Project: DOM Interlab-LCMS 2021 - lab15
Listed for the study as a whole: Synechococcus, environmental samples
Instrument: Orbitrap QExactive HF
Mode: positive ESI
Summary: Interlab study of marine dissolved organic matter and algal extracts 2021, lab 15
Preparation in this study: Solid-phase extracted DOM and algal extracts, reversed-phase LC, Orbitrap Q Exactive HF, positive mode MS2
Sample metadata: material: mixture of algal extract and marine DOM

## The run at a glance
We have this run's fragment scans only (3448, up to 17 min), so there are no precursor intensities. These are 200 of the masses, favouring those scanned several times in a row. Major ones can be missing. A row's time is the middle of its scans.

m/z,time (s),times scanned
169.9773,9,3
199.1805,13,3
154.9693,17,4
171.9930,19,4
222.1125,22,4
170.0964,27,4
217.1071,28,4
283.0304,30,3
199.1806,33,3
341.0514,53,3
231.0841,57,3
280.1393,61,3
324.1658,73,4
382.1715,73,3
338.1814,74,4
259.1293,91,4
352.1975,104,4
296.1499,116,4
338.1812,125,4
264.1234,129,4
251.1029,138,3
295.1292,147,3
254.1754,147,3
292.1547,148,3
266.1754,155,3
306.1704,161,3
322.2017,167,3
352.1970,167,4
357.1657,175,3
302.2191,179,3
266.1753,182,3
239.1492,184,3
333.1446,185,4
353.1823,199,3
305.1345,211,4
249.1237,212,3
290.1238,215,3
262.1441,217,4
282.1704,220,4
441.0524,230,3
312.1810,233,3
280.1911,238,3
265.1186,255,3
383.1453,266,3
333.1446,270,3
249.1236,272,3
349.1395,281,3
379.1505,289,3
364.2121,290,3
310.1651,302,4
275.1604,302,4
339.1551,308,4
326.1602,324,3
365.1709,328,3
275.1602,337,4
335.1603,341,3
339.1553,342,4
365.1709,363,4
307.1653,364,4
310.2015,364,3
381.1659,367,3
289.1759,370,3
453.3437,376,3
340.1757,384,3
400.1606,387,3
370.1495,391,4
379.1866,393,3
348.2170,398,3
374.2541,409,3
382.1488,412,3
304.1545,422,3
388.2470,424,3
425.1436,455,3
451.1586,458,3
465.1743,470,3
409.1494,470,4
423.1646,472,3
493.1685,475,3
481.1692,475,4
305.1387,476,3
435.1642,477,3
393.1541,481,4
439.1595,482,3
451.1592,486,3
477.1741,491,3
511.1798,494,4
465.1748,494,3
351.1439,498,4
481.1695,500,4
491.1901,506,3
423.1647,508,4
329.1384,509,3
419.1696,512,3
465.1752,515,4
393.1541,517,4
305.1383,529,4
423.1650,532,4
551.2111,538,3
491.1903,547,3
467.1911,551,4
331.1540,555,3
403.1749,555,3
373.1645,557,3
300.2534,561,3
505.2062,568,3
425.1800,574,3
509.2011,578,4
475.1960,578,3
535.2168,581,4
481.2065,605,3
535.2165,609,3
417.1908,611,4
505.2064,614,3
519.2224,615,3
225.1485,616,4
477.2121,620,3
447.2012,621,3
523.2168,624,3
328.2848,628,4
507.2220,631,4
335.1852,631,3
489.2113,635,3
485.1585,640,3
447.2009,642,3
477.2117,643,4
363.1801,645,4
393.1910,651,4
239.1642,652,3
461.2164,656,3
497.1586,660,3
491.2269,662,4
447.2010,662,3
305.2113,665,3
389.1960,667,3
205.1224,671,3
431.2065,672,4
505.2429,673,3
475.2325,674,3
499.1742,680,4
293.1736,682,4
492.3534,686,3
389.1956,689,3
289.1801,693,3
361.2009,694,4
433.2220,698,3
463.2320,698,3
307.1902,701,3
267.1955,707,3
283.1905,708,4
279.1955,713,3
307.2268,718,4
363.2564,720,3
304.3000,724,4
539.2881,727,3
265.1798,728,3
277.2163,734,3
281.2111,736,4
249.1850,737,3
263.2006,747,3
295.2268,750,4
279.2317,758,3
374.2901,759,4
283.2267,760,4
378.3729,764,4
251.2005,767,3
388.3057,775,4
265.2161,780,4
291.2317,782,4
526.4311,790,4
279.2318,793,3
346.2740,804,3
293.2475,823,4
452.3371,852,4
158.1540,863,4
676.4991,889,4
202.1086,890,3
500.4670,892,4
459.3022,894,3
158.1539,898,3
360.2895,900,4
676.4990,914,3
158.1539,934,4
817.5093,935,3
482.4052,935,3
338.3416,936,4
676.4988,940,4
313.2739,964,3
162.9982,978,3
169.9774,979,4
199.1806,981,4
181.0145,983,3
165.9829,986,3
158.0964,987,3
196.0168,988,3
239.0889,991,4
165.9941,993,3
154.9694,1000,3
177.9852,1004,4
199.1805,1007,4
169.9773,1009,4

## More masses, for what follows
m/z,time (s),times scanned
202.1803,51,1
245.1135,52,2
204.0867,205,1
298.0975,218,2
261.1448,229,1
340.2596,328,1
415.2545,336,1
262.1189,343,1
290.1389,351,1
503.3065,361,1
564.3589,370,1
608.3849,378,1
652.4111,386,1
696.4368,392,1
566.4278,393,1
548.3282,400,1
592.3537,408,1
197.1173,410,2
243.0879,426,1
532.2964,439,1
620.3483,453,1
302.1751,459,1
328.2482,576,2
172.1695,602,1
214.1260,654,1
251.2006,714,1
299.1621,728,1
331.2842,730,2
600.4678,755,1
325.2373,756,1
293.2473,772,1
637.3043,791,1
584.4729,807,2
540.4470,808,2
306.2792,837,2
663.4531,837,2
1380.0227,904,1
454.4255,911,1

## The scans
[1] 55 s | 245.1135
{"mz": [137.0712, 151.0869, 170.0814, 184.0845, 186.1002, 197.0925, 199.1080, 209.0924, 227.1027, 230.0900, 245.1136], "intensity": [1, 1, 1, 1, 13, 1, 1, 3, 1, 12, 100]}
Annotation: [M+H]+ of C10H16N2O5, probably Palythine, COC1=C(NCC(=O)O)CC(O)(CO)CC1=N. (p = 0.79). Likely class: Carboxylic acids and derivatives.
Fragment ions: m/z 245.1136 C10H17N2O5+ precursor | m/z 230.0900 C9H14N2O5+• | m/z 227.1027 C10H15N2O4+ loss of H2O | m/z 209.0924 C10H13N2O3+ loss of 2 H2O | m/z 199.1080 C9H15N2O3+ loss of CH2O2 | m/z 197.0925 C9H13N2O3+ loss of CH4O2 | m/z 170.0814 C8H12NO3+ loss of C2H5NO2 | m/z 151.0869 C8H11N2O+ loss of C2H6O4 | m/z 137.0712 C7H9N2O+ loss of C3H8O4
Possible structures for C10H16N2O5 [M+H]+ (probability): Palythine, COC1=C(NCC(=O)O)CC(O)(CO)CC1=N: 79% | other: 21%

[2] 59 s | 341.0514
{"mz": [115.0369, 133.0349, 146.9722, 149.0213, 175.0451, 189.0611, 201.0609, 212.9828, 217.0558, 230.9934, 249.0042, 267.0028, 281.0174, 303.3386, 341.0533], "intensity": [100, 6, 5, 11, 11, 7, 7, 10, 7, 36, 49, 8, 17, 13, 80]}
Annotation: [M+Na]+ of C9H18O10S; a weak lead is O=S(=O)(O)CC1OC(OCC(O)CO)C(O)C(O)C1O or something close to it. (p = 0.69). Likely class: Glycerolipids.
Fragment ions: m/z 341.0533 C9H18NaO10S+ precursor | m/z 249.0042 C6H10NaO7S+ loss of C3H8O3 | m/z 217.0558 C5H13O9+ loss of C4H5NaOS | m/z 201.0609 C5H13O8+ loss of C4H5NaO2S | m/z 146.9722 C2H4NaO4S+ loss of C7H14O6 | m/z 115.0369 C3H8NaO3+

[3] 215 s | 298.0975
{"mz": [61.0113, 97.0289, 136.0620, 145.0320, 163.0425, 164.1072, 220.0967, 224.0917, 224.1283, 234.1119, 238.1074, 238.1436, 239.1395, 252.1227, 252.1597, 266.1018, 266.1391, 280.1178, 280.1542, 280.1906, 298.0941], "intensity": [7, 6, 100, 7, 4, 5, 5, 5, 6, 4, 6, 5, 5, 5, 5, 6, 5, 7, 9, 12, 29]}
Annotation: Tentatively 5'-methylthioadenosine, CSCC1OC(n2cnc3c(N)ncnc32)C(O)C1O (C11H15N5O3S, [M+H]+). (p = 0.56). Likely class: 5'-deoxyribonucleosides.
Fragment ions: m/z 298.0941 C11H16N5O3S+ precursor | m/z 163.0425 C6H11O3S+ loss of C5H5N5 | m/z 145.0320 C6H9O2S+ loss of C5H7N5O | m/z 136.0620 C5H6N5+ loss of C6H10O3S | m/z 97.0289 C5H5O2+ | m/z 61.0113 C2H5S+
Possible structures for C11H15N5O3S [M+H]+ (probability): 5'-methylthioadenosine, CSCC1OC(n2cnc3c(N)ncnc32)C(O)C1O: 56% | CSC1C(O)C(CO)OC1n1cnc2c(N)ncnc21: 8% | CC1(n2cnc3c(N)ncnc32)OC(CO)C(O)C1S: 3% | other: 33%

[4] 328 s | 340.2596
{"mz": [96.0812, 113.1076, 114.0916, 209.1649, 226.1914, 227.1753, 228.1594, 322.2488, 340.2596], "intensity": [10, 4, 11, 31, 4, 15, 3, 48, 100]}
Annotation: Tentatively O=C1CCCCCNC(=O)CCCCCNC(=O)CCCCCN1 (C18H33N3O3, [M+H]+). (p = 0.62).
Fragment ions: m/z 340.2596 C18H34N3O3+ precursor | m/z 322.2488 C18H32N3O2+ loss of H2O | m/z 228.1594 C12H22NO3+ loss of C6H12N2 | m/z 227.1753 C12H23N2O2+ loss of C6H11NO | m/z 226.1914 C12H24N3O+ loss of C6H10O2 | m/z 209.1649 C12H21N2O+ loss of C6H13NO2 | m/z 114.0916 C6H12NO+ | m/z 113.1076 C6H13N2+ | m/z 96.0812 C6H10N+
Possible structures for C18H33N3O3 [M+H]+ (probability): O=C1CCCCCNC(=O)CCCCCNC(=O)CCCCCN1: 62% | other: 38%

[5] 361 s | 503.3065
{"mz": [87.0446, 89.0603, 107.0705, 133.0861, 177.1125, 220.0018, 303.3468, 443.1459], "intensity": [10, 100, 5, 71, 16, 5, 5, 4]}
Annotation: undecaethylene glycol, OCCOCCOCCOCCOCCOCCOCCOCCOCCOCCOCCO; C22H46O12, [M+H]+. No standard was run. (p = 0.92). Likely class: Organooxygen compounds.
Fragment ions: m/z 177.1125 C8H17O4+ | m/z 133.0861 C6H13O3+ | m/z 107.0705 C4H11O3+ | m/z 89.0603 C4H9O2+ | m/z 87.0446 C4H7O2+
Possible structures for C22H46O12 [M+H]+ (probability): undecaethylene glycol, OCCOCCOCCOCCOCCOCCOCCOCCOCCOCCOCCO: 92% | other: 8%

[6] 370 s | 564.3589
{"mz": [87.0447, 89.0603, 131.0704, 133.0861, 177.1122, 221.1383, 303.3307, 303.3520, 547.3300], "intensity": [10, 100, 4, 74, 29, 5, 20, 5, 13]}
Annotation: Tentative: dodecaethylene glycol (C24H50O13, [M+NH4]+), OCCOCCOCCOCCOCCOCCOCCOCCOCCOCCOCCOCCO, or a close isomer.
Fragment ions: m/z 221.1383 C10H21O5+ | m/z 177.1122 C8H17O4+ | m/z 133.0861 C6H13O3+ | m/z 131.0704 C6H11O3+ | m/z 89.0603 C4H9O2+ | m/z 87.0447 C4H7O2+

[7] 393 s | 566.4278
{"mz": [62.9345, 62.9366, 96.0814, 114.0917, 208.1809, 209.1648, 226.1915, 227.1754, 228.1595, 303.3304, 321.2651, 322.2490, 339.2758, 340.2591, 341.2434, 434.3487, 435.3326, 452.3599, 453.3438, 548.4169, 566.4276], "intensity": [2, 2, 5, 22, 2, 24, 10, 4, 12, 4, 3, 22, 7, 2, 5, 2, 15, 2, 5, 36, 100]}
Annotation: Tentatively O=C1CCCCCNC(=O)CCCCCNC(=O)CCCCCNC(=O)CCCCCNC(=O)CCCCCN1 (C30H55N5O5, [M+H]+). (p = 0.58).
Fragment ions: m/z 566.4276 C30H56N5O5+ precursor | m/z 548.4169 C30H54N5O4+ loss of H2O | m/z 453.3438 C24H45N4O4+ loss of C6H11NO | m/z 452.3599 C24H46N5O3+ loss of C6H10O2 | m/z 435.3326 C24H43N4O3+ loss of C6H13NO2 | m/z 434.3487 C24H44N5O2+ loss of C6H12O3 | m/z 341.2434 C18H33N2O4+ | m/z 340.2591 C18H34N3O3+ | m/z 339.2758 C18H35N4O2+ | m/z 322.2490 C18H32N3O2+ | m/z 228.1595 C12H22NO3+ | m/z 227.1754 C12H23N2O2+ | m/z 226.1915 C12H24N3O+ | m/z 209.1648 C12H21N2O+ | m/z 208.1809 C12H22N3+ | m/z 114.0917 C6H12NO+ | m/z 96.0814 C6H10N+
Possible structures for C30H55N5O5 [M+H]+ (probability): O=C1CCCCCNC(=O)CCCCCNC(=O)CCCCCNC(=O)CCCCCNC(=O)CCCCCN1: 58% | other: 42%

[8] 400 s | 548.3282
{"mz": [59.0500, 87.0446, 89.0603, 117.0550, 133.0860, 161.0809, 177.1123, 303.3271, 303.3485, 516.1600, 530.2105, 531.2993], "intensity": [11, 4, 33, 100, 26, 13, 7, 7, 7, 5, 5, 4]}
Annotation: [M+NH4]+ of C23H46O13, probably COC(=O)COCCOCCOCCOCCOCCOCCOCCOCCOCCOCCO. (p = 0.71).
Fragment ions: m/z 177.1123 C8H17O4+ | m/z 161.0809 C7H13O4+ | m/z 133.0860 C6H13O3+ | m/z 117.0550 C5H9O3+ | m/z 89.0603 C4H9O2+ | m/z 87.0446 C4H7O2+ | m/z 59.0500 C3H7O+
Possible structures for C23H46O13 [M+NH4]+ (probability): COC(=O)COCCOCCOCCOCCOCCOCCOCCOCCOCCOCCO: 71% | O=C(O)CCOCCOCCOCCOCCOCCOCCOCCOCCOCCOCCO: 4% | other: 25%

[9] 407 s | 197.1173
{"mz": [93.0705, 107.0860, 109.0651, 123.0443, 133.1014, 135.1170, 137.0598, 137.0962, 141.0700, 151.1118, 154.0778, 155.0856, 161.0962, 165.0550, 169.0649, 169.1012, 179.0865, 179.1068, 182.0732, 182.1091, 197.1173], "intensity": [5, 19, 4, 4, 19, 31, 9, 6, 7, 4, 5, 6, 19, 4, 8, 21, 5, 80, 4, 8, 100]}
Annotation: Formula C11H16O3, ion [M+H]+. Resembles Loliolide (CC1(C)CC(O)CC2(C)OC(=O)C=C12) but not peak for peak; possibly an isomer.
Fragment ions: m/z 197.1173 C11H17O3+ precursor | m/z 179.1068 C11H15O2+ loss of H2O | m/z 161.0962 C11H13O+ loss of 2 H2O | m/z 151.1118 C10H15O+ loss of CH2O2 | m/z 137.0962 C9H13O+ loss of C2H4O2 | m/z 137.0598 C8H9O2+ loss of C3H8O | m/z 135.1170 C10H15+ loss of CH2O3 | m/z 133.1014 C10H13+ loss of CH2O2 + H2O | m/z 123.0443 C7H7O2+ loss of C4H10O | m/z 109.0651 C7H9O+ loss of C4H8O2 | m/z 107.0860 C8H11+ loss of C3H6O3 | m/z 93.0705 C7H9+ loss of C4H8O3

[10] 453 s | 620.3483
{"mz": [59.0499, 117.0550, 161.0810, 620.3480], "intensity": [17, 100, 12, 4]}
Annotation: Tentatively COC(=O)COCCOCCOCCOCCOCCOCCOCCOCCOCCOCCOCC(=O)OC (C26H50O15, [M+NH4]+). (p = 0.60).
Fragment ions: m/z 620.3480 C26H54NO15+ precursor | m/z 161.0810 C7H13O4+ | m/z 117.0550 C5H9O3+ | m/z 59.0499 C3H7O+
Possible structures for C26H50O15 [M+NH4]+ (probability): COC(=O)COCCOCCOCCOCCOCCOCCOCCOCCOCCOCCOCC(=O)OC: 60% | O=C(O)CCOCCOCCOCCOCCOCCOCCOCCOCCOCCOCCOCCC(=O)O: 4% | other: 36%

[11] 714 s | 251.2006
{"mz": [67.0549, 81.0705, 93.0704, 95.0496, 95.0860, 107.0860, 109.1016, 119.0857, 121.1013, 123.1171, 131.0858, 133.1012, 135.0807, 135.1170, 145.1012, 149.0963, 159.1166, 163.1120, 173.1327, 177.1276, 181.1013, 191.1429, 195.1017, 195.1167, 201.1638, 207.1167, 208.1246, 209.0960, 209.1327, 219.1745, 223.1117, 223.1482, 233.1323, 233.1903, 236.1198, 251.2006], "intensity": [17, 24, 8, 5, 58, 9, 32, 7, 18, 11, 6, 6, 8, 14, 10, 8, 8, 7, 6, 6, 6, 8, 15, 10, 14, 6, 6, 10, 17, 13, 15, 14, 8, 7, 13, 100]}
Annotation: Tentatively the lipid FA 15:3 methyl ester (C16H26O2, [M+H]+). (p = 0.56).
Fragment ions: m/z 251.2006 C16H27O2+ precursor | m/z 233.1903 C16H25O+ loss of H2O | m/z 219.1745 C15H23O+ loss of CH4O | m/z 201.1638 C15H21+ | m/z 191.1429 C13H19O+ loss of C3H8O | m/z 177.1276 C12H17O+ loss of C4H10O | m/z 173.1327 C13H17+ | m/z 163.1120 C11H15O+ loss of C5H12O | m/z 149.0963 C10H13O+ loss of C6H14O | m/z 135.1170 C10H15+ loss of C6H12O2 | m/z 135.0807 C9H11O+ loss of C7H16O | m/z 133.1012 C10H13+ loss of C6H14O2 | m/z 131.0858 C10H11+ | m/z 123.1171 C9H15+ loss of C7H12O2 | m/z 121.1013 C9H13+ loss of C7H14O2 | m/z 119.0857 C9H11+ loss of C7H16O2 | m/z 109.1016 C8H13+ loss of C8H14O2 | m/z 107.0860 C8H11+ loss of C8H16O2 | m/z 95.0860 C7H11+ loss of C9H16O2 | m/z 95.0496 C6H7O+ loss of C10H20O | m/z 93.0704 C7H9+ loss of C9H18O2 | m/z 81.0705 C6H9+ loss of C10H18O2 | m/z 67.0549 C5H7+ loss of C11H20O2

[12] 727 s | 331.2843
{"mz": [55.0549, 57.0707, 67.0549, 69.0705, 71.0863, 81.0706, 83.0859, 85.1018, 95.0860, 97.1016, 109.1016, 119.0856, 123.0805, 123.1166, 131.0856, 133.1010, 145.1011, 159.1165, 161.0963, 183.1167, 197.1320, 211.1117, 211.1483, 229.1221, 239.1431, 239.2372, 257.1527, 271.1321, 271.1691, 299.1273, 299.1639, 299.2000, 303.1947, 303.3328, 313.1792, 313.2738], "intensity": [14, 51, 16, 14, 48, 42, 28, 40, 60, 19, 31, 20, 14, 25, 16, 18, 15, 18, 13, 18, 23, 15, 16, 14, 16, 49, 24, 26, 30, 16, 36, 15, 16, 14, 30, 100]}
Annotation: [M+H]+ of MG 16:0, C19H38O4. (p = 0.93).
Fragment ions: m/z 313.2738 C19H37O3+ loss of H2O | m/z 239.2372 C16H31O+ loss of C3H8O3 | m/z 159.1165 C12H15+ | m/z 145.1011 C11H13+ | m/z 133.1010 C10H13+ | m/z 131.0856 C10H11+ | m/z 123.1166 C9H15+ | m/z 123.0805 C8H11O+ | m/z 119.0856 C9H11+ | m/z 109.1016 C8H13+ | m/z 97.1016 C7H13+ | m/z 95.0860 C7H11+ | m/z 85.1018 C6H13+ | m/z 83.0859 C6H11+ | m/z 81.0706 C6H9+ | m/z 71.0863 C5H11+ | m/z 69.0705 C5H9+ | m/z 67.0549 C5H7+ | m/z 57.0707 C4H9+ | m/z 55.0549 C4H7+

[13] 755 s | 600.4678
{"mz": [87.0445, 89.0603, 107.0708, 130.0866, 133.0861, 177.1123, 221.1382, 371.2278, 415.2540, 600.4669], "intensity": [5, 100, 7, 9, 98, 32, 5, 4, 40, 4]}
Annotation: [M+NH4]+ of C30H62O10; probably Polidocanol, CCCCCCCCCCCCOCCOCCOCCOCCOCCOCCOCCOCCOCCO or a near isomer. (p = 0.71).
Fragment ions: m/z 600.4669 C30H66NO10+ precursor | m/z 415.2540 C18H39O10+ loss of C12H27N | m/z 371.2278 C16H35O9+ | m/z 221.1382 C10H21O5+ | m/z 177.1123 C8H17O4+ | m/z 133.0861 C6H13O3+ | m/z 107.0708 C4H11O3+ | m/z 89.0603 C4H9O2+ | m/z 87.0445 C4H7O2+

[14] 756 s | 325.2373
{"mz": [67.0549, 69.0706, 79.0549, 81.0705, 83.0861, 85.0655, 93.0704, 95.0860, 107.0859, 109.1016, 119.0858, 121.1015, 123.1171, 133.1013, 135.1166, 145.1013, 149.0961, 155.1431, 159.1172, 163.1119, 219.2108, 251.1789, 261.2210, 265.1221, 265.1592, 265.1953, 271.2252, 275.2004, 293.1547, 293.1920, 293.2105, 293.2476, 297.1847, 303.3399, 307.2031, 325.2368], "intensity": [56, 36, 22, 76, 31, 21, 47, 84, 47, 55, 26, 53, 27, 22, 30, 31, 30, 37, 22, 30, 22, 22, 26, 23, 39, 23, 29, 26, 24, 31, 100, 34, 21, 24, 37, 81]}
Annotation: Tentatively the lipid MG 16:3 (C19H32O4, [M+H]+). (p = 0.54).
Fragment ions: m/z 325.2368 C19H33O4+ precursor | m/z 293.2105 C18H29O3+ loss of CH4O | m/z 275.2004 C18H27O2+ | m/z 261.2210 C18H29O+ loss of CH2O2 + H2O | m/z 219.2108 C16H27+ loss of C3H6O4 | m/z 163.1119 C11H15O+ loss of C8H18O3 | m/z 159.1172 C12H15+ | m/z 155.1431 C10H19O+ loss of C9H14O3 | m/z 149.0961 C10H13O+ loss of C9H20O3 | m/z 145.1013 C11H13+ | m/z 135.1166 C10H15+ loss of C9H18O4 | m/z 133.1013 C10H13+ loss of C9H20O4 | m/z 123.1171 C9H15+ | m/z 121.1015 C9H13+ | m/z 119.0858 C9H11+ | m/z 109.1016 C8H13+ | m/z 107.0859 C8H11+ | m/z 95.0860 C7H11+ | m/z 93.0704 C7H9+ | m/z 85.0655 C5H9O+ | m/z 83.0861 C6H11+ | m/z 81.0705 C6H9+ | m/z 79.0549 C6H7+ | m/z 69.0706 C5H9+ | m/z 67.0549 C5H7+

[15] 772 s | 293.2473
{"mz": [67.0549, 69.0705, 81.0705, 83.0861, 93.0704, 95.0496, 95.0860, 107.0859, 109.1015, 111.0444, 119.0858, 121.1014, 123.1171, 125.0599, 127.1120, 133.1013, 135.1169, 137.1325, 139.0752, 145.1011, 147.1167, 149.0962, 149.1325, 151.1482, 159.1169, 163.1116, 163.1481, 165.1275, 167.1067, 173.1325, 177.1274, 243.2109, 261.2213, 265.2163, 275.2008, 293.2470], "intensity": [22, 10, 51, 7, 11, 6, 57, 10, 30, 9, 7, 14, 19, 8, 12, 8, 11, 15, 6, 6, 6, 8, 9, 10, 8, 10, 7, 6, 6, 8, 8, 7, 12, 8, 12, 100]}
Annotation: Tentatively the lipid FA 18:3 methyl ester (C19H32O2, [M+H]+). (p = 0.81).
Fragment ions: m/z 293.2470 C19H33O2+ precursor | m/z 265.2163 C17H29O2+ loss of C2H4 | m/z 261.2213 C18H29O+ loss of CH4O | m/z 243.2109 C18H27+ | m/z 177.1274 C12H17O+ loss of C7H16O | m/z 167.1067 C10H15O2+ loss of C9H18 | m/z 165.1275 C11H17O+ loss of C8H16O | m/z 163.1481 C12H19+ loss of C7H14O2 | m/z 163.1116 C11H15O+ loss of C8H18O | m/z 159.1169 C12H15+ | m/z 151.1482 C11H19+ loss of C8H14O2 | m/z 149.1325 C11H17+ loss of C8H16O2 | m/z 149.0962 C10H13O+ loss of C9H20O | m/z 147.1167 C11H15+ loss of C8H18O2 | m/z 145.1011 C11H13+ | m/z 139.0752 C8H11O2+ loss of C11H22 | m/z 137.1325 C10H17+ loss of C9H16O2 | m/z 135.1169 C10H15+ loss of C9H18O2 | m/z 133.1013 C10H13+ loss of C9H20O2 | m/z 127.1120 C8H15O+ loss of C11H18O | m/z 125.0599 C7H9O2+ loss of C12H24 | m/z 123.1171 C9H15+ loss of C10H18O2 | m/z 121.1014 C9H13+ loss of C10H20O2 | m/z 119.0858 C9H11+ loss of C10H22O2 | m/z 111.0444 C6H7O2+ loss of C13H26 | m/z 109.1015 C8H13+ loss of C11H20O2 | m/z 107.0859 C8H11+ loss of C11H22O2 | m/z 95.0860 C7H11+ loss of C12H22O2 | m/z 95.0496 C6H7O+ loss of C13H26O | m/z 93.0704 C7H9+ | m/z 83.0861 C6H11+ | m/z 81.0705 C6H9+ | m/z 69.0705 C5H9+ | m/z 67.0549 C5H7+

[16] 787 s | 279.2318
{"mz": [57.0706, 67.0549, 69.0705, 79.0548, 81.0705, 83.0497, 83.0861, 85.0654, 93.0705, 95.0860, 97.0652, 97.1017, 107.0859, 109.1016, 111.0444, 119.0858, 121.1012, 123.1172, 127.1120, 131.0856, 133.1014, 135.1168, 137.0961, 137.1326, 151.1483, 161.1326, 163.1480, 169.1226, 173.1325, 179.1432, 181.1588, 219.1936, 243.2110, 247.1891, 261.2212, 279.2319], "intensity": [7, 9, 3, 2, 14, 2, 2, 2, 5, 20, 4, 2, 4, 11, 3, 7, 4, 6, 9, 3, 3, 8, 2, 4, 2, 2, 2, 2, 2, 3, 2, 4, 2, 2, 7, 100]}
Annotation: C18H30O2, [M+H]+: FA 18:3 or an isomer (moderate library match). The chain is known only by its carbons and double bonds.
Fragment ions: m/z 279.2319 C18H31O2+ precursor | m/z 261.2212 C18H29O+ loss of H2O | m/z 243.2110 C18H27+ loss of 2 H2O | m/z 163.1480 C12H19+ loss of C6H12O2 | m/z 161.1326 C12H17+ loss of C6H14O2 | m/z 151.1483 C11H19+ loss of C7H12O2 | m/z 137.1326 C10H17+ loss of C8H14O2 | m/z 137.0961 C9H13O+ loss of C9H18O | m/z 135.1168 C10H15+ loss of C8H16O2 | m/z 133.1014 C10H13+ loss of C8H18O2 | m/z 131.0856 C10H11+ | m/z 123.1172 C9H15+ loss of C9H16O2 | m/z 121.1012 C9H13+ loss of C9H18O2 | m/z 119.0858 C9H11+ loss of C9H20O2 | m/z 109.1016 C8H13+ loss of C10H18O2 | m/z 107.0859 C8H11+ loss of C10H20O2 | m/z 97.1017 C7H13+ loss of C11H18O2 | m/z 97.0652 C6H9O+ loss of C12H22O | m/z 95.0860 C7H11+ loss of C11H20O2 | m/z 93.0705 C7H9+ loss of C11H22O2 | m/z 83.0861 C6H11+ loss of C12H20O2 | m/z 81.0705 C6H9+ loss of C12H22O2 | m/z 79.0548 C6H7+ | m/z 69.0705 C5H9+ | m/z 67.0549 C5H7+

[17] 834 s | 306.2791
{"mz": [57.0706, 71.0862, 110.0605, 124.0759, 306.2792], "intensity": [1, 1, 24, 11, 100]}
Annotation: [M+H]+ of C20H35NO; a weak lead is 4-(tetradecylamino)phenol, CCCCCCCCCCCCCCNc1ccc(O)cc1 or something close to it. (p = 0.62).
Fragment ions: m/z 306.2792 C20H36NO+ precursor | m/z 124.0759 C7H10NO+ loss of C13H26 | m/z 110.0605 C6H8NO+ loss of C14H28 | m/z 71.0862 C5H11+ | m/z 57.0706 C4H9+

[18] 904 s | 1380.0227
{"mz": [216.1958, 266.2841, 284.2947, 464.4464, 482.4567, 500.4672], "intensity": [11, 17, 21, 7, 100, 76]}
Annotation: Probably HexCer 31:1;O4, C37H71NO10, as [2M+H]+. Another ion of the same compound would help confirm this. (p = 0.72).
Fragment ions: m/z 500.4672 C30H62NO4+ | m/z 482.4567 C30H60NO3+ | m/z 464.4464 C30H58NO2+ | m/z 284.2947 C18H38NO+ | m/z 266.2841 C18H36N+ | m/z 216.1958 C12H26NO2+

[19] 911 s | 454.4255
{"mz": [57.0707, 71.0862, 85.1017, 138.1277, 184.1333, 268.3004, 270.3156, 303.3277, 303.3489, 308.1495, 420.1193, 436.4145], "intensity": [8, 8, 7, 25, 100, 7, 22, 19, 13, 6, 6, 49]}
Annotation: [M+H]+ of C28H55NO3; probably 10-(octadecylamino)-10-oxodecanoic acid, CCCCCCCCCCCCCCCCCCNC(=O)CCCCCCCCC(=O)O or a near isomer. (p = 0.72).
Fragment ions: m/z 436.4145 C28H54NO2+ loss of H2O | m/z 270.3156 C18H40N+ loss of C10H16O3 | m/z 268.3004 C18H38N+ loss of C10H18O3 | m/z 184.1333 C10H18NO2+ | m/z 138.1277 C9H16N+ | m/z 85.1017 C6H13+ | m/z 71.0862 C5H11+ | m/z 57.0707 C4H9+

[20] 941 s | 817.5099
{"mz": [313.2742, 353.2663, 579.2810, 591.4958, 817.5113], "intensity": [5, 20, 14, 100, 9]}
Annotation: Tentatively the lipid SQDG 32:0 (C41H78O12S, [M+Na]+). (p = 0.69).
Fragment ions: m/z 817.5113 C41H78NaO12S+ precursor | m/z 579.2810 C25H48NaO11S+ | m/z 353.2663 C19H38NaO4+ | m/z 313.2742 C19H37O3+

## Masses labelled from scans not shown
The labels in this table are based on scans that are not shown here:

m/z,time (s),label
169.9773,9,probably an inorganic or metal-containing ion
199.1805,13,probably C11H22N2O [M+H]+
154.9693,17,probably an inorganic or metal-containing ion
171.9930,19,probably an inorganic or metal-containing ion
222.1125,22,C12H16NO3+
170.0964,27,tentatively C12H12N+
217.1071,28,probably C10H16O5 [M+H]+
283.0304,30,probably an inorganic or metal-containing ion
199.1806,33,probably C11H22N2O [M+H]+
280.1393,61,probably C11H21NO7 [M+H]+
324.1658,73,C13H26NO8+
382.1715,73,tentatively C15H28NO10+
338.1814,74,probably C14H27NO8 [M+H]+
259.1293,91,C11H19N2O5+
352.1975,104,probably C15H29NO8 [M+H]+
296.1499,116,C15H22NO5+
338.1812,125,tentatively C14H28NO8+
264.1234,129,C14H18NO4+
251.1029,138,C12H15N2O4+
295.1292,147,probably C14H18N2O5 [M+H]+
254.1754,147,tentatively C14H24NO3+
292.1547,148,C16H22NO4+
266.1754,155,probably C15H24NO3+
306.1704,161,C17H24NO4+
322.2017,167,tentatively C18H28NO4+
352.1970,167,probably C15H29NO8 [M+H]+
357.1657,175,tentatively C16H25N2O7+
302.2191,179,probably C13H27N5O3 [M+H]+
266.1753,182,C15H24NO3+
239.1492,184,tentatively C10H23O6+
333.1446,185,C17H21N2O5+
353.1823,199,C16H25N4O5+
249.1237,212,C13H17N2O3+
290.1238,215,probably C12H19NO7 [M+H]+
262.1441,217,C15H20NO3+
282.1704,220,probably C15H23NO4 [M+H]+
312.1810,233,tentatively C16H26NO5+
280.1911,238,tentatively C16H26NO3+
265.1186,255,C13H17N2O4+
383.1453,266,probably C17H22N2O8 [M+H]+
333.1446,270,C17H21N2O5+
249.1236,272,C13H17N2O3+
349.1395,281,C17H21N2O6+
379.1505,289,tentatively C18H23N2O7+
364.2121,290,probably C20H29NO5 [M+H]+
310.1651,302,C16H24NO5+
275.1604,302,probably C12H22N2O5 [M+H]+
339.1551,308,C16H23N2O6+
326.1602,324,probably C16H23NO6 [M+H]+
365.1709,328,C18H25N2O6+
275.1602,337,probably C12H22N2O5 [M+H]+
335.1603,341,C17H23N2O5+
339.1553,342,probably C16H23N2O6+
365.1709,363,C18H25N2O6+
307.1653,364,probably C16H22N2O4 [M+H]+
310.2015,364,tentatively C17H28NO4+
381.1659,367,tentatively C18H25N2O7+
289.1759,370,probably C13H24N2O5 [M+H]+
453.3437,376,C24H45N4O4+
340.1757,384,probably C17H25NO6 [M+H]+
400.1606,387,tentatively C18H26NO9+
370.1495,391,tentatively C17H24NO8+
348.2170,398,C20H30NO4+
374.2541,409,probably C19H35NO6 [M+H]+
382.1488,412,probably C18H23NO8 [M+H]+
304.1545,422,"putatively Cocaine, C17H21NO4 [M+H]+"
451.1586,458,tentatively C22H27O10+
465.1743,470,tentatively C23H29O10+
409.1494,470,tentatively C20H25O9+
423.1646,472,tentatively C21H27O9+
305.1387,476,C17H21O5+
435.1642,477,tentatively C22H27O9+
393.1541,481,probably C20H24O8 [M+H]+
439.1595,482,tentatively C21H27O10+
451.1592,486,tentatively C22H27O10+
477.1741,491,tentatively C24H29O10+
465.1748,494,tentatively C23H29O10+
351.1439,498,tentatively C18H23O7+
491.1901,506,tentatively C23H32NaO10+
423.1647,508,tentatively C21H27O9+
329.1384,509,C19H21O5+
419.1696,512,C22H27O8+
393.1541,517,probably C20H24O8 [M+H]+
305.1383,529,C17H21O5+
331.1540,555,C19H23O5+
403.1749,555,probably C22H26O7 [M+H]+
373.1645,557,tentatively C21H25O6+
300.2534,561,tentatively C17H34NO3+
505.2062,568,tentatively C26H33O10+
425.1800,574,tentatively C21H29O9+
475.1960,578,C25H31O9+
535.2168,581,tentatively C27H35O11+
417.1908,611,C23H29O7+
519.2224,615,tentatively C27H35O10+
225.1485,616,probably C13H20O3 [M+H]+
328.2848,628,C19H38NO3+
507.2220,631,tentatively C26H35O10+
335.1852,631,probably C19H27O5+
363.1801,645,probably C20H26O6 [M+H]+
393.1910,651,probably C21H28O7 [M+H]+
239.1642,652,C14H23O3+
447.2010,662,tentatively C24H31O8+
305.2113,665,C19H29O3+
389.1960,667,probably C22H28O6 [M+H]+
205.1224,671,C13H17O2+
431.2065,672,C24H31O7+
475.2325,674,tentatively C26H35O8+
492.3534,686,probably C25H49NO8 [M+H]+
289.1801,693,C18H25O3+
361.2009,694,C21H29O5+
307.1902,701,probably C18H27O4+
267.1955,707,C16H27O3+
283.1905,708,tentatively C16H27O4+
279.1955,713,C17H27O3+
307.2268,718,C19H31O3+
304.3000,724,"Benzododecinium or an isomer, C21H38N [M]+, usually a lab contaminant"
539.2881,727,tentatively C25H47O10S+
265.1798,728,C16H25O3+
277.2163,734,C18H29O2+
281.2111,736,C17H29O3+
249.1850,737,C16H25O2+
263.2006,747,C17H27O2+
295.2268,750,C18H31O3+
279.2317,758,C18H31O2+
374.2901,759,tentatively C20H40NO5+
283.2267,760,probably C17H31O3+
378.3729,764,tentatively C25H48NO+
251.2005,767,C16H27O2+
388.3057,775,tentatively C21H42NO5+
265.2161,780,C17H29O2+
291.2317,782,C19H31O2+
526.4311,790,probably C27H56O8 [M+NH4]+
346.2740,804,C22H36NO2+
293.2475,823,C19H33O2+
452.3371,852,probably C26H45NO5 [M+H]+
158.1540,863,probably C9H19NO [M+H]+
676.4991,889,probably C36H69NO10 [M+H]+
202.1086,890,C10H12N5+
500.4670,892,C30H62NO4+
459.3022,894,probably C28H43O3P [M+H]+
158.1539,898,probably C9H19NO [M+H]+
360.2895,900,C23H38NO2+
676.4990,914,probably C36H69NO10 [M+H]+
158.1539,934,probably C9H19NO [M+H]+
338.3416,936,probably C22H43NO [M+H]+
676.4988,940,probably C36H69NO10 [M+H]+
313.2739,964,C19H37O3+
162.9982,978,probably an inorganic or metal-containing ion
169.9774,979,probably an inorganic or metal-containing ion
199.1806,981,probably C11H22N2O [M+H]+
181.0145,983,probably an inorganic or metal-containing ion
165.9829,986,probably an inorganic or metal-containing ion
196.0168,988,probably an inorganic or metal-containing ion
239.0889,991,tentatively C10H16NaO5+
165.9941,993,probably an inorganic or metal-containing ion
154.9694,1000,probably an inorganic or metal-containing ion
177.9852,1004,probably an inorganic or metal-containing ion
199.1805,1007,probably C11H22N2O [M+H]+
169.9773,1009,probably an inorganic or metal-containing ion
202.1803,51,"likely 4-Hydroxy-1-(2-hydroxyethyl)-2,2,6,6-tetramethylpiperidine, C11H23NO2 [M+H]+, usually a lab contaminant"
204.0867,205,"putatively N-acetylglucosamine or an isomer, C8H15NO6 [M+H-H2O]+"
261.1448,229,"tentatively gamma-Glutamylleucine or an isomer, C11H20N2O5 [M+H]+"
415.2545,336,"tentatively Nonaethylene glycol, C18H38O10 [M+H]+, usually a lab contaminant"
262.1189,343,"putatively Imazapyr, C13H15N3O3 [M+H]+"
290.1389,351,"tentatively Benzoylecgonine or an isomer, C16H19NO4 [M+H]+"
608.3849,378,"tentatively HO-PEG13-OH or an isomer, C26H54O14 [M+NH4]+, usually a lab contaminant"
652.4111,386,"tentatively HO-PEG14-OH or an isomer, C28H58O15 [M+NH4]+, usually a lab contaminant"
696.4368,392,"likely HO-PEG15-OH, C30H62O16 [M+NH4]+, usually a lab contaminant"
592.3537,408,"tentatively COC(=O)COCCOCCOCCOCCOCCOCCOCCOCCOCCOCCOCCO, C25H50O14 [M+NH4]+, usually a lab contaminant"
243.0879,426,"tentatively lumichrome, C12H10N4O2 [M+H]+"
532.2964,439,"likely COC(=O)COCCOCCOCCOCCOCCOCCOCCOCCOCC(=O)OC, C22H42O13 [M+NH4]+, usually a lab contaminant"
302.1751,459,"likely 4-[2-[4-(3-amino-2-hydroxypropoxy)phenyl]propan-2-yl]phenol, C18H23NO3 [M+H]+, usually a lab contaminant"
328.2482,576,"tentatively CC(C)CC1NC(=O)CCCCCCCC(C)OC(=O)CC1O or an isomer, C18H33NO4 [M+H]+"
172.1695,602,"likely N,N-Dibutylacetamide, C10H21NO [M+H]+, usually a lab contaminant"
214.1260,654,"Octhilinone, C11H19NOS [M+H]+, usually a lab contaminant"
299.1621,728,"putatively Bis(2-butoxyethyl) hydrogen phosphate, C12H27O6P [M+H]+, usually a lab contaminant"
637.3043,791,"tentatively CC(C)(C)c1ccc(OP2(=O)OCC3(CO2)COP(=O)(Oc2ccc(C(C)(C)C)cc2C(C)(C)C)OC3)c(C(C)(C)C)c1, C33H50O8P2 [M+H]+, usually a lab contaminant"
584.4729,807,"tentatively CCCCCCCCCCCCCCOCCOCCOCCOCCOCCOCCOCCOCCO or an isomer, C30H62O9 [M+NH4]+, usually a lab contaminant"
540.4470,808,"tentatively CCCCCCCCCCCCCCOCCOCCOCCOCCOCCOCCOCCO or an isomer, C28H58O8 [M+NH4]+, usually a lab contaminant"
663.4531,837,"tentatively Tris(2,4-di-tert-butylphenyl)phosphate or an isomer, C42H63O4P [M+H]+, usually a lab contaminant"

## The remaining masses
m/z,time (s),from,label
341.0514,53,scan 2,"tentatively O=S(=O)(O)CC1OC(OCC(O)CO)C(O)C(O)C1O or an isomer, C9H18O10S [M+Na]+"
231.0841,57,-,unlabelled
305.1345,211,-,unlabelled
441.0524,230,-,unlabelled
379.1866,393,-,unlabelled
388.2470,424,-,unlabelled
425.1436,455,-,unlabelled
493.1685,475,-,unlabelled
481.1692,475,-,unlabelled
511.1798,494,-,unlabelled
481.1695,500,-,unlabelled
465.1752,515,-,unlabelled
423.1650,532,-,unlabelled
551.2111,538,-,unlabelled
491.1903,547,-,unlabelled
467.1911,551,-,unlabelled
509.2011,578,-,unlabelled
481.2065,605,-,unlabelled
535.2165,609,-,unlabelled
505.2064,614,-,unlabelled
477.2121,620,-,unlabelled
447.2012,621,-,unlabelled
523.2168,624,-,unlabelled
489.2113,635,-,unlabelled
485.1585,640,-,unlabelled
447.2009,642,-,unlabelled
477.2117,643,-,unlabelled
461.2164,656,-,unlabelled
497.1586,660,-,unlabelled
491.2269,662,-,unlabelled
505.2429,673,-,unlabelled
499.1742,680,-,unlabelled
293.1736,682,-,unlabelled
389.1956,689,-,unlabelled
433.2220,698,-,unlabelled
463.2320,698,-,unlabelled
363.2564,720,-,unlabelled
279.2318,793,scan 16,"tentatively FA 18:3 or an isomer, C18H30O2 [M+H]+"
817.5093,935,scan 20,"tentatively SQDG 32:0, C41H78O12S [M+Na]+"
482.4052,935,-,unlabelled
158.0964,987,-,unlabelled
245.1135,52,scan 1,"likely Palythine, C10H16N2O5 [M+H]+"
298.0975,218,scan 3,"tentatively 5'-methylthioadenosine, C11H15N5O3S [M+H]+"
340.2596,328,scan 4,"tentatively O=C1CCCCCNC(=O)CCCCCNC(=O)CCCCCN1, C18H33N3O3 [M+H]+, usually a lab contaminant"
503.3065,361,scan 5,"undecaethylene glycol, C22H46O12 [M+H]+, usually a lab contaminant"
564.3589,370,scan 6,"tentatively dodecaethylene glycol or an isomer, C24H50O13 [M+NH4]+, usually a lab contaminant"
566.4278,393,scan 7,"tentatively O=C1CCCCCNC(=O)CCCCCNC(=O)CCCCCNC(=O)CCCCCNC(=O)CCCCCN1, C30H55N5O5 [M+H]+, usually a lab contaminant"
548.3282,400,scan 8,"likely COC(=O)COCCOCCOCCOCCOCCOCCOCCOCCOCCOCCO, C23H46O13 [M+NH4]+, usually a lab contaminant"
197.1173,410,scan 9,"tentatively Loliolide or an isomer, C11H16O3 [M+H]+"
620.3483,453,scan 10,"tentatively COC(=O)COCCOCCOCCOCCOCCOCCOCCOCCOCCOCCOCC(=O)OC, C26H50O15 [M+NH4]+, usually a lab contaminant"
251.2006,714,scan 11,"tentatively FA 15:3 methyl ester, C16H26O2 [M+H]+"
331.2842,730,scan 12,"MG 16:0, C19H38O4 [M+H]+"
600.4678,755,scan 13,"likely Polidocanol or an isomer, C30H62O10 [M+NH4]+, usually a lab contaminant"
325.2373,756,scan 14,"tentatively MG 16:3, C19H32O4 [M+H]+"
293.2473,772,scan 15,"tentatively FA 18:3 methyl ester, C19H32O2 [M+H]+"
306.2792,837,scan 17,"tentatively 4-(tetradecylamino)phenol or an isomer, C20H35NO [M+H]+"
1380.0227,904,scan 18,"likely HexCer 31:1;O4, C37H71NO10 [2M+H]+"
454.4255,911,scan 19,"likely 10-(octadecylamino)-10-oxodecanoic acid or an isomer, C28H55NO3 [M+H]+, usually a lab contaminant"

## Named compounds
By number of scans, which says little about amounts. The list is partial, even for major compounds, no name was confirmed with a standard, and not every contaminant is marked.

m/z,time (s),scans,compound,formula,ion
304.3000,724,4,"Benzododecinium or an isomer, usually a lab contaminant",C21H38N,[M]+
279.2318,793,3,tentatively FA 18:3 or an isomer,C18H30O2,[M+H]+
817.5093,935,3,tentatively SQDG 32:0,C41H78O12S,[M+Na]+
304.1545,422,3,putatively Cocaine,C17H21NO4,[M+H]+
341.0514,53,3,tentatively O=S(=O)(O)CC1OC(OCC(O)CO)C(O)C(O)C1O or an isomer,C9H18O10S,[M+Na]+
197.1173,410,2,tentatively Loliolide or an isomer,C11H16O3,[M+H]+
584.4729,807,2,"tentatively CCCCCCCCCCCCCCOCCOCCOCCOCCOCCOCCOCCOCCO or an isomer, usually a lab contaminant",C30H62O9,[M+NH4]+
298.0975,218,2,tentatively 5'-methylthioadenosine,C11H15N5O3S,[M+H]+
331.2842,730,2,MG 16:0,C19H38O4,[M+H]+
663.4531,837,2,"tentatively Tris(2,4-di-tert-butylphenyl)phosphate or an isomer, usually a lab contaminant",C42H63O4P,[M+H]+
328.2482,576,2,tentatively CC(C)CC1NC(=O)CCCCCCCC(C)OC(=O)CC1O or an isomer,C18H33NO4,[M+H]+
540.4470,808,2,"tentatively CCCCCCCCCCCCCCOCCOCCOCCOCCOCCOCCOCCO or an isomer, usually a lab contaminant",C28H58O8,[M+NH4]+
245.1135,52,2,likely Palythine,C10H16N2O5,[M+H]+
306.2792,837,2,tentatively 4-(tetradecylamino)phenol or an isomer,C20H35NO,[M+H]+
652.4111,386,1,"tentatively HO-PEG14-OH or an isomer, usually a lab contaminant",C28H58O15,[M+NH4]+
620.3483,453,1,"tentatively COC(=O)COCCOCCOCCOCCOCCOCCOCCOCCOCCOCCOCC(=O)OC, usually a lab contaminant",C26H50O15,[M+NH4]+
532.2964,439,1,"likely COC(=O)COCCOCCOCCOCCOCCOCCOCCOCCOCC(=O)OC, usually a lab contaminant",C22H42O13,[M+NH4]+
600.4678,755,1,"likely Polidocanol or an isomer, usually a lab contaminant",C30H62O10,[M+NH4]+
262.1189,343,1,putatively Imazapyr,C13H15N3O3,[M+H]+
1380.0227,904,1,likely HexCer 31:1;O4,C37H71NO10,[2M+H]+
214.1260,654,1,"Octhilinone, usually a lab contaminant",C11H19NOS,[M+H]+
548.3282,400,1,"likely COC(=O)COCCOCCOCCOCCOCCOCCOCCOCCOCCOCCO, usually a lab contaminant",C23H46O13,[M+NH4]+
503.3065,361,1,"undecaethylene glycol, usually a lab contaminant",C22H46O12,[M+H]+
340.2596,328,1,"tentatively O=C1CCCCCNC(=O)CCCCCNC(=O)CCCCCN1, usually a lab contaminant",C18H33N3O3,[M+H]+
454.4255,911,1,"likely 10-(octadecylamino)-10-oxodecanoic acid or an isomer, usually a lab contaminant",C28H55NO3,[M+H]+
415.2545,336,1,"tentatively Nonaethylene glycol, usually a lab contaminant",C18H38O10,[M+H]+
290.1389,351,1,tentatively Benzoylecgonine or an isomer,C16H19NO4,[M+H]+
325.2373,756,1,tentatively MG 16:3,C19H32O4,[M+H]+
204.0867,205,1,putatively N-acetylglucosamine or an isomer,C8H15NO6,[M+H-H2O]+
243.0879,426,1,tentatively lumichrome,C12H10N4O2,[M+H]+
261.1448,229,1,tentatively gamma-Glutamylleucine or an isomer,C11H20N2O5,[M+H]+
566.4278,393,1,"tentatively O=C1CCCCCNC(=O)CCCCCNC(=O)CCCCCNC(=O)CCCCCNC(=O)CCCCCN1, usually a lab contaminant",C30H55N5O5,[M+H]+
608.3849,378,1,"tentatively HO-PEG13-OH or an isomer, usually a lab contaminant",C26H54O14,[M+NH4]+
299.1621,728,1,"putatively Bis(2-butoxyethyl) hydrogen phosphate, usually a lab contaminant",C12H27O6P,[M+H]+
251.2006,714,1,tentatively FA 15:3 methyl ester,C16H26O2,[M+H]+
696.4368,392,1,"likely HO-PEG15-OH, usually a lab contaminant",C30H62O16,[M+NH4]+
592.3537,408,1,"tentatively COC(=O)COCCOCCOCCOCCOCCOCCOCCOCCOCCOCCOCCO, usually a lab contaminant",C25H50O14,[M+NH4]+
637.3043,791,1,"tentatively CC(C)(C)c1ccc(OP2(=O)OCC3(CO2)COP(=O)(Oc2ccc(C(C)(C)C)cc2C(C)(C)C)OC3)c(C(C)(C)C)c1, usually a lab contaminant",C33H50O8P2,[M+H]+
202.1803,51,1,"likely 4-Hydroxy-1-(2-hydroxyethyl)-2,2,6,6-tetramethylpiperidine, usually a lab contaminant",C11H23NO2,[M+H]+
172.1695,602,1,"likely N,N-Dibutylacetamide, usually a lab contaminant",C10H21NO,[M+H]+
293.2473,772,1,tentatively FA 18:3 methyl ester,C19H32O2,[M+H]+
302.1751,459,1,"likely 4-[2-[4-(3-amino-2-hydroxypropoxy)phenyl]propan-2-yl]phenol, usually a lab contaminant",C18H23NO3,[M+H]+
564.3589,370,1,"tentatively dodecaethylene glycol or an isomer, usually a lab contaminant",C24H50O13,[M+NH4]+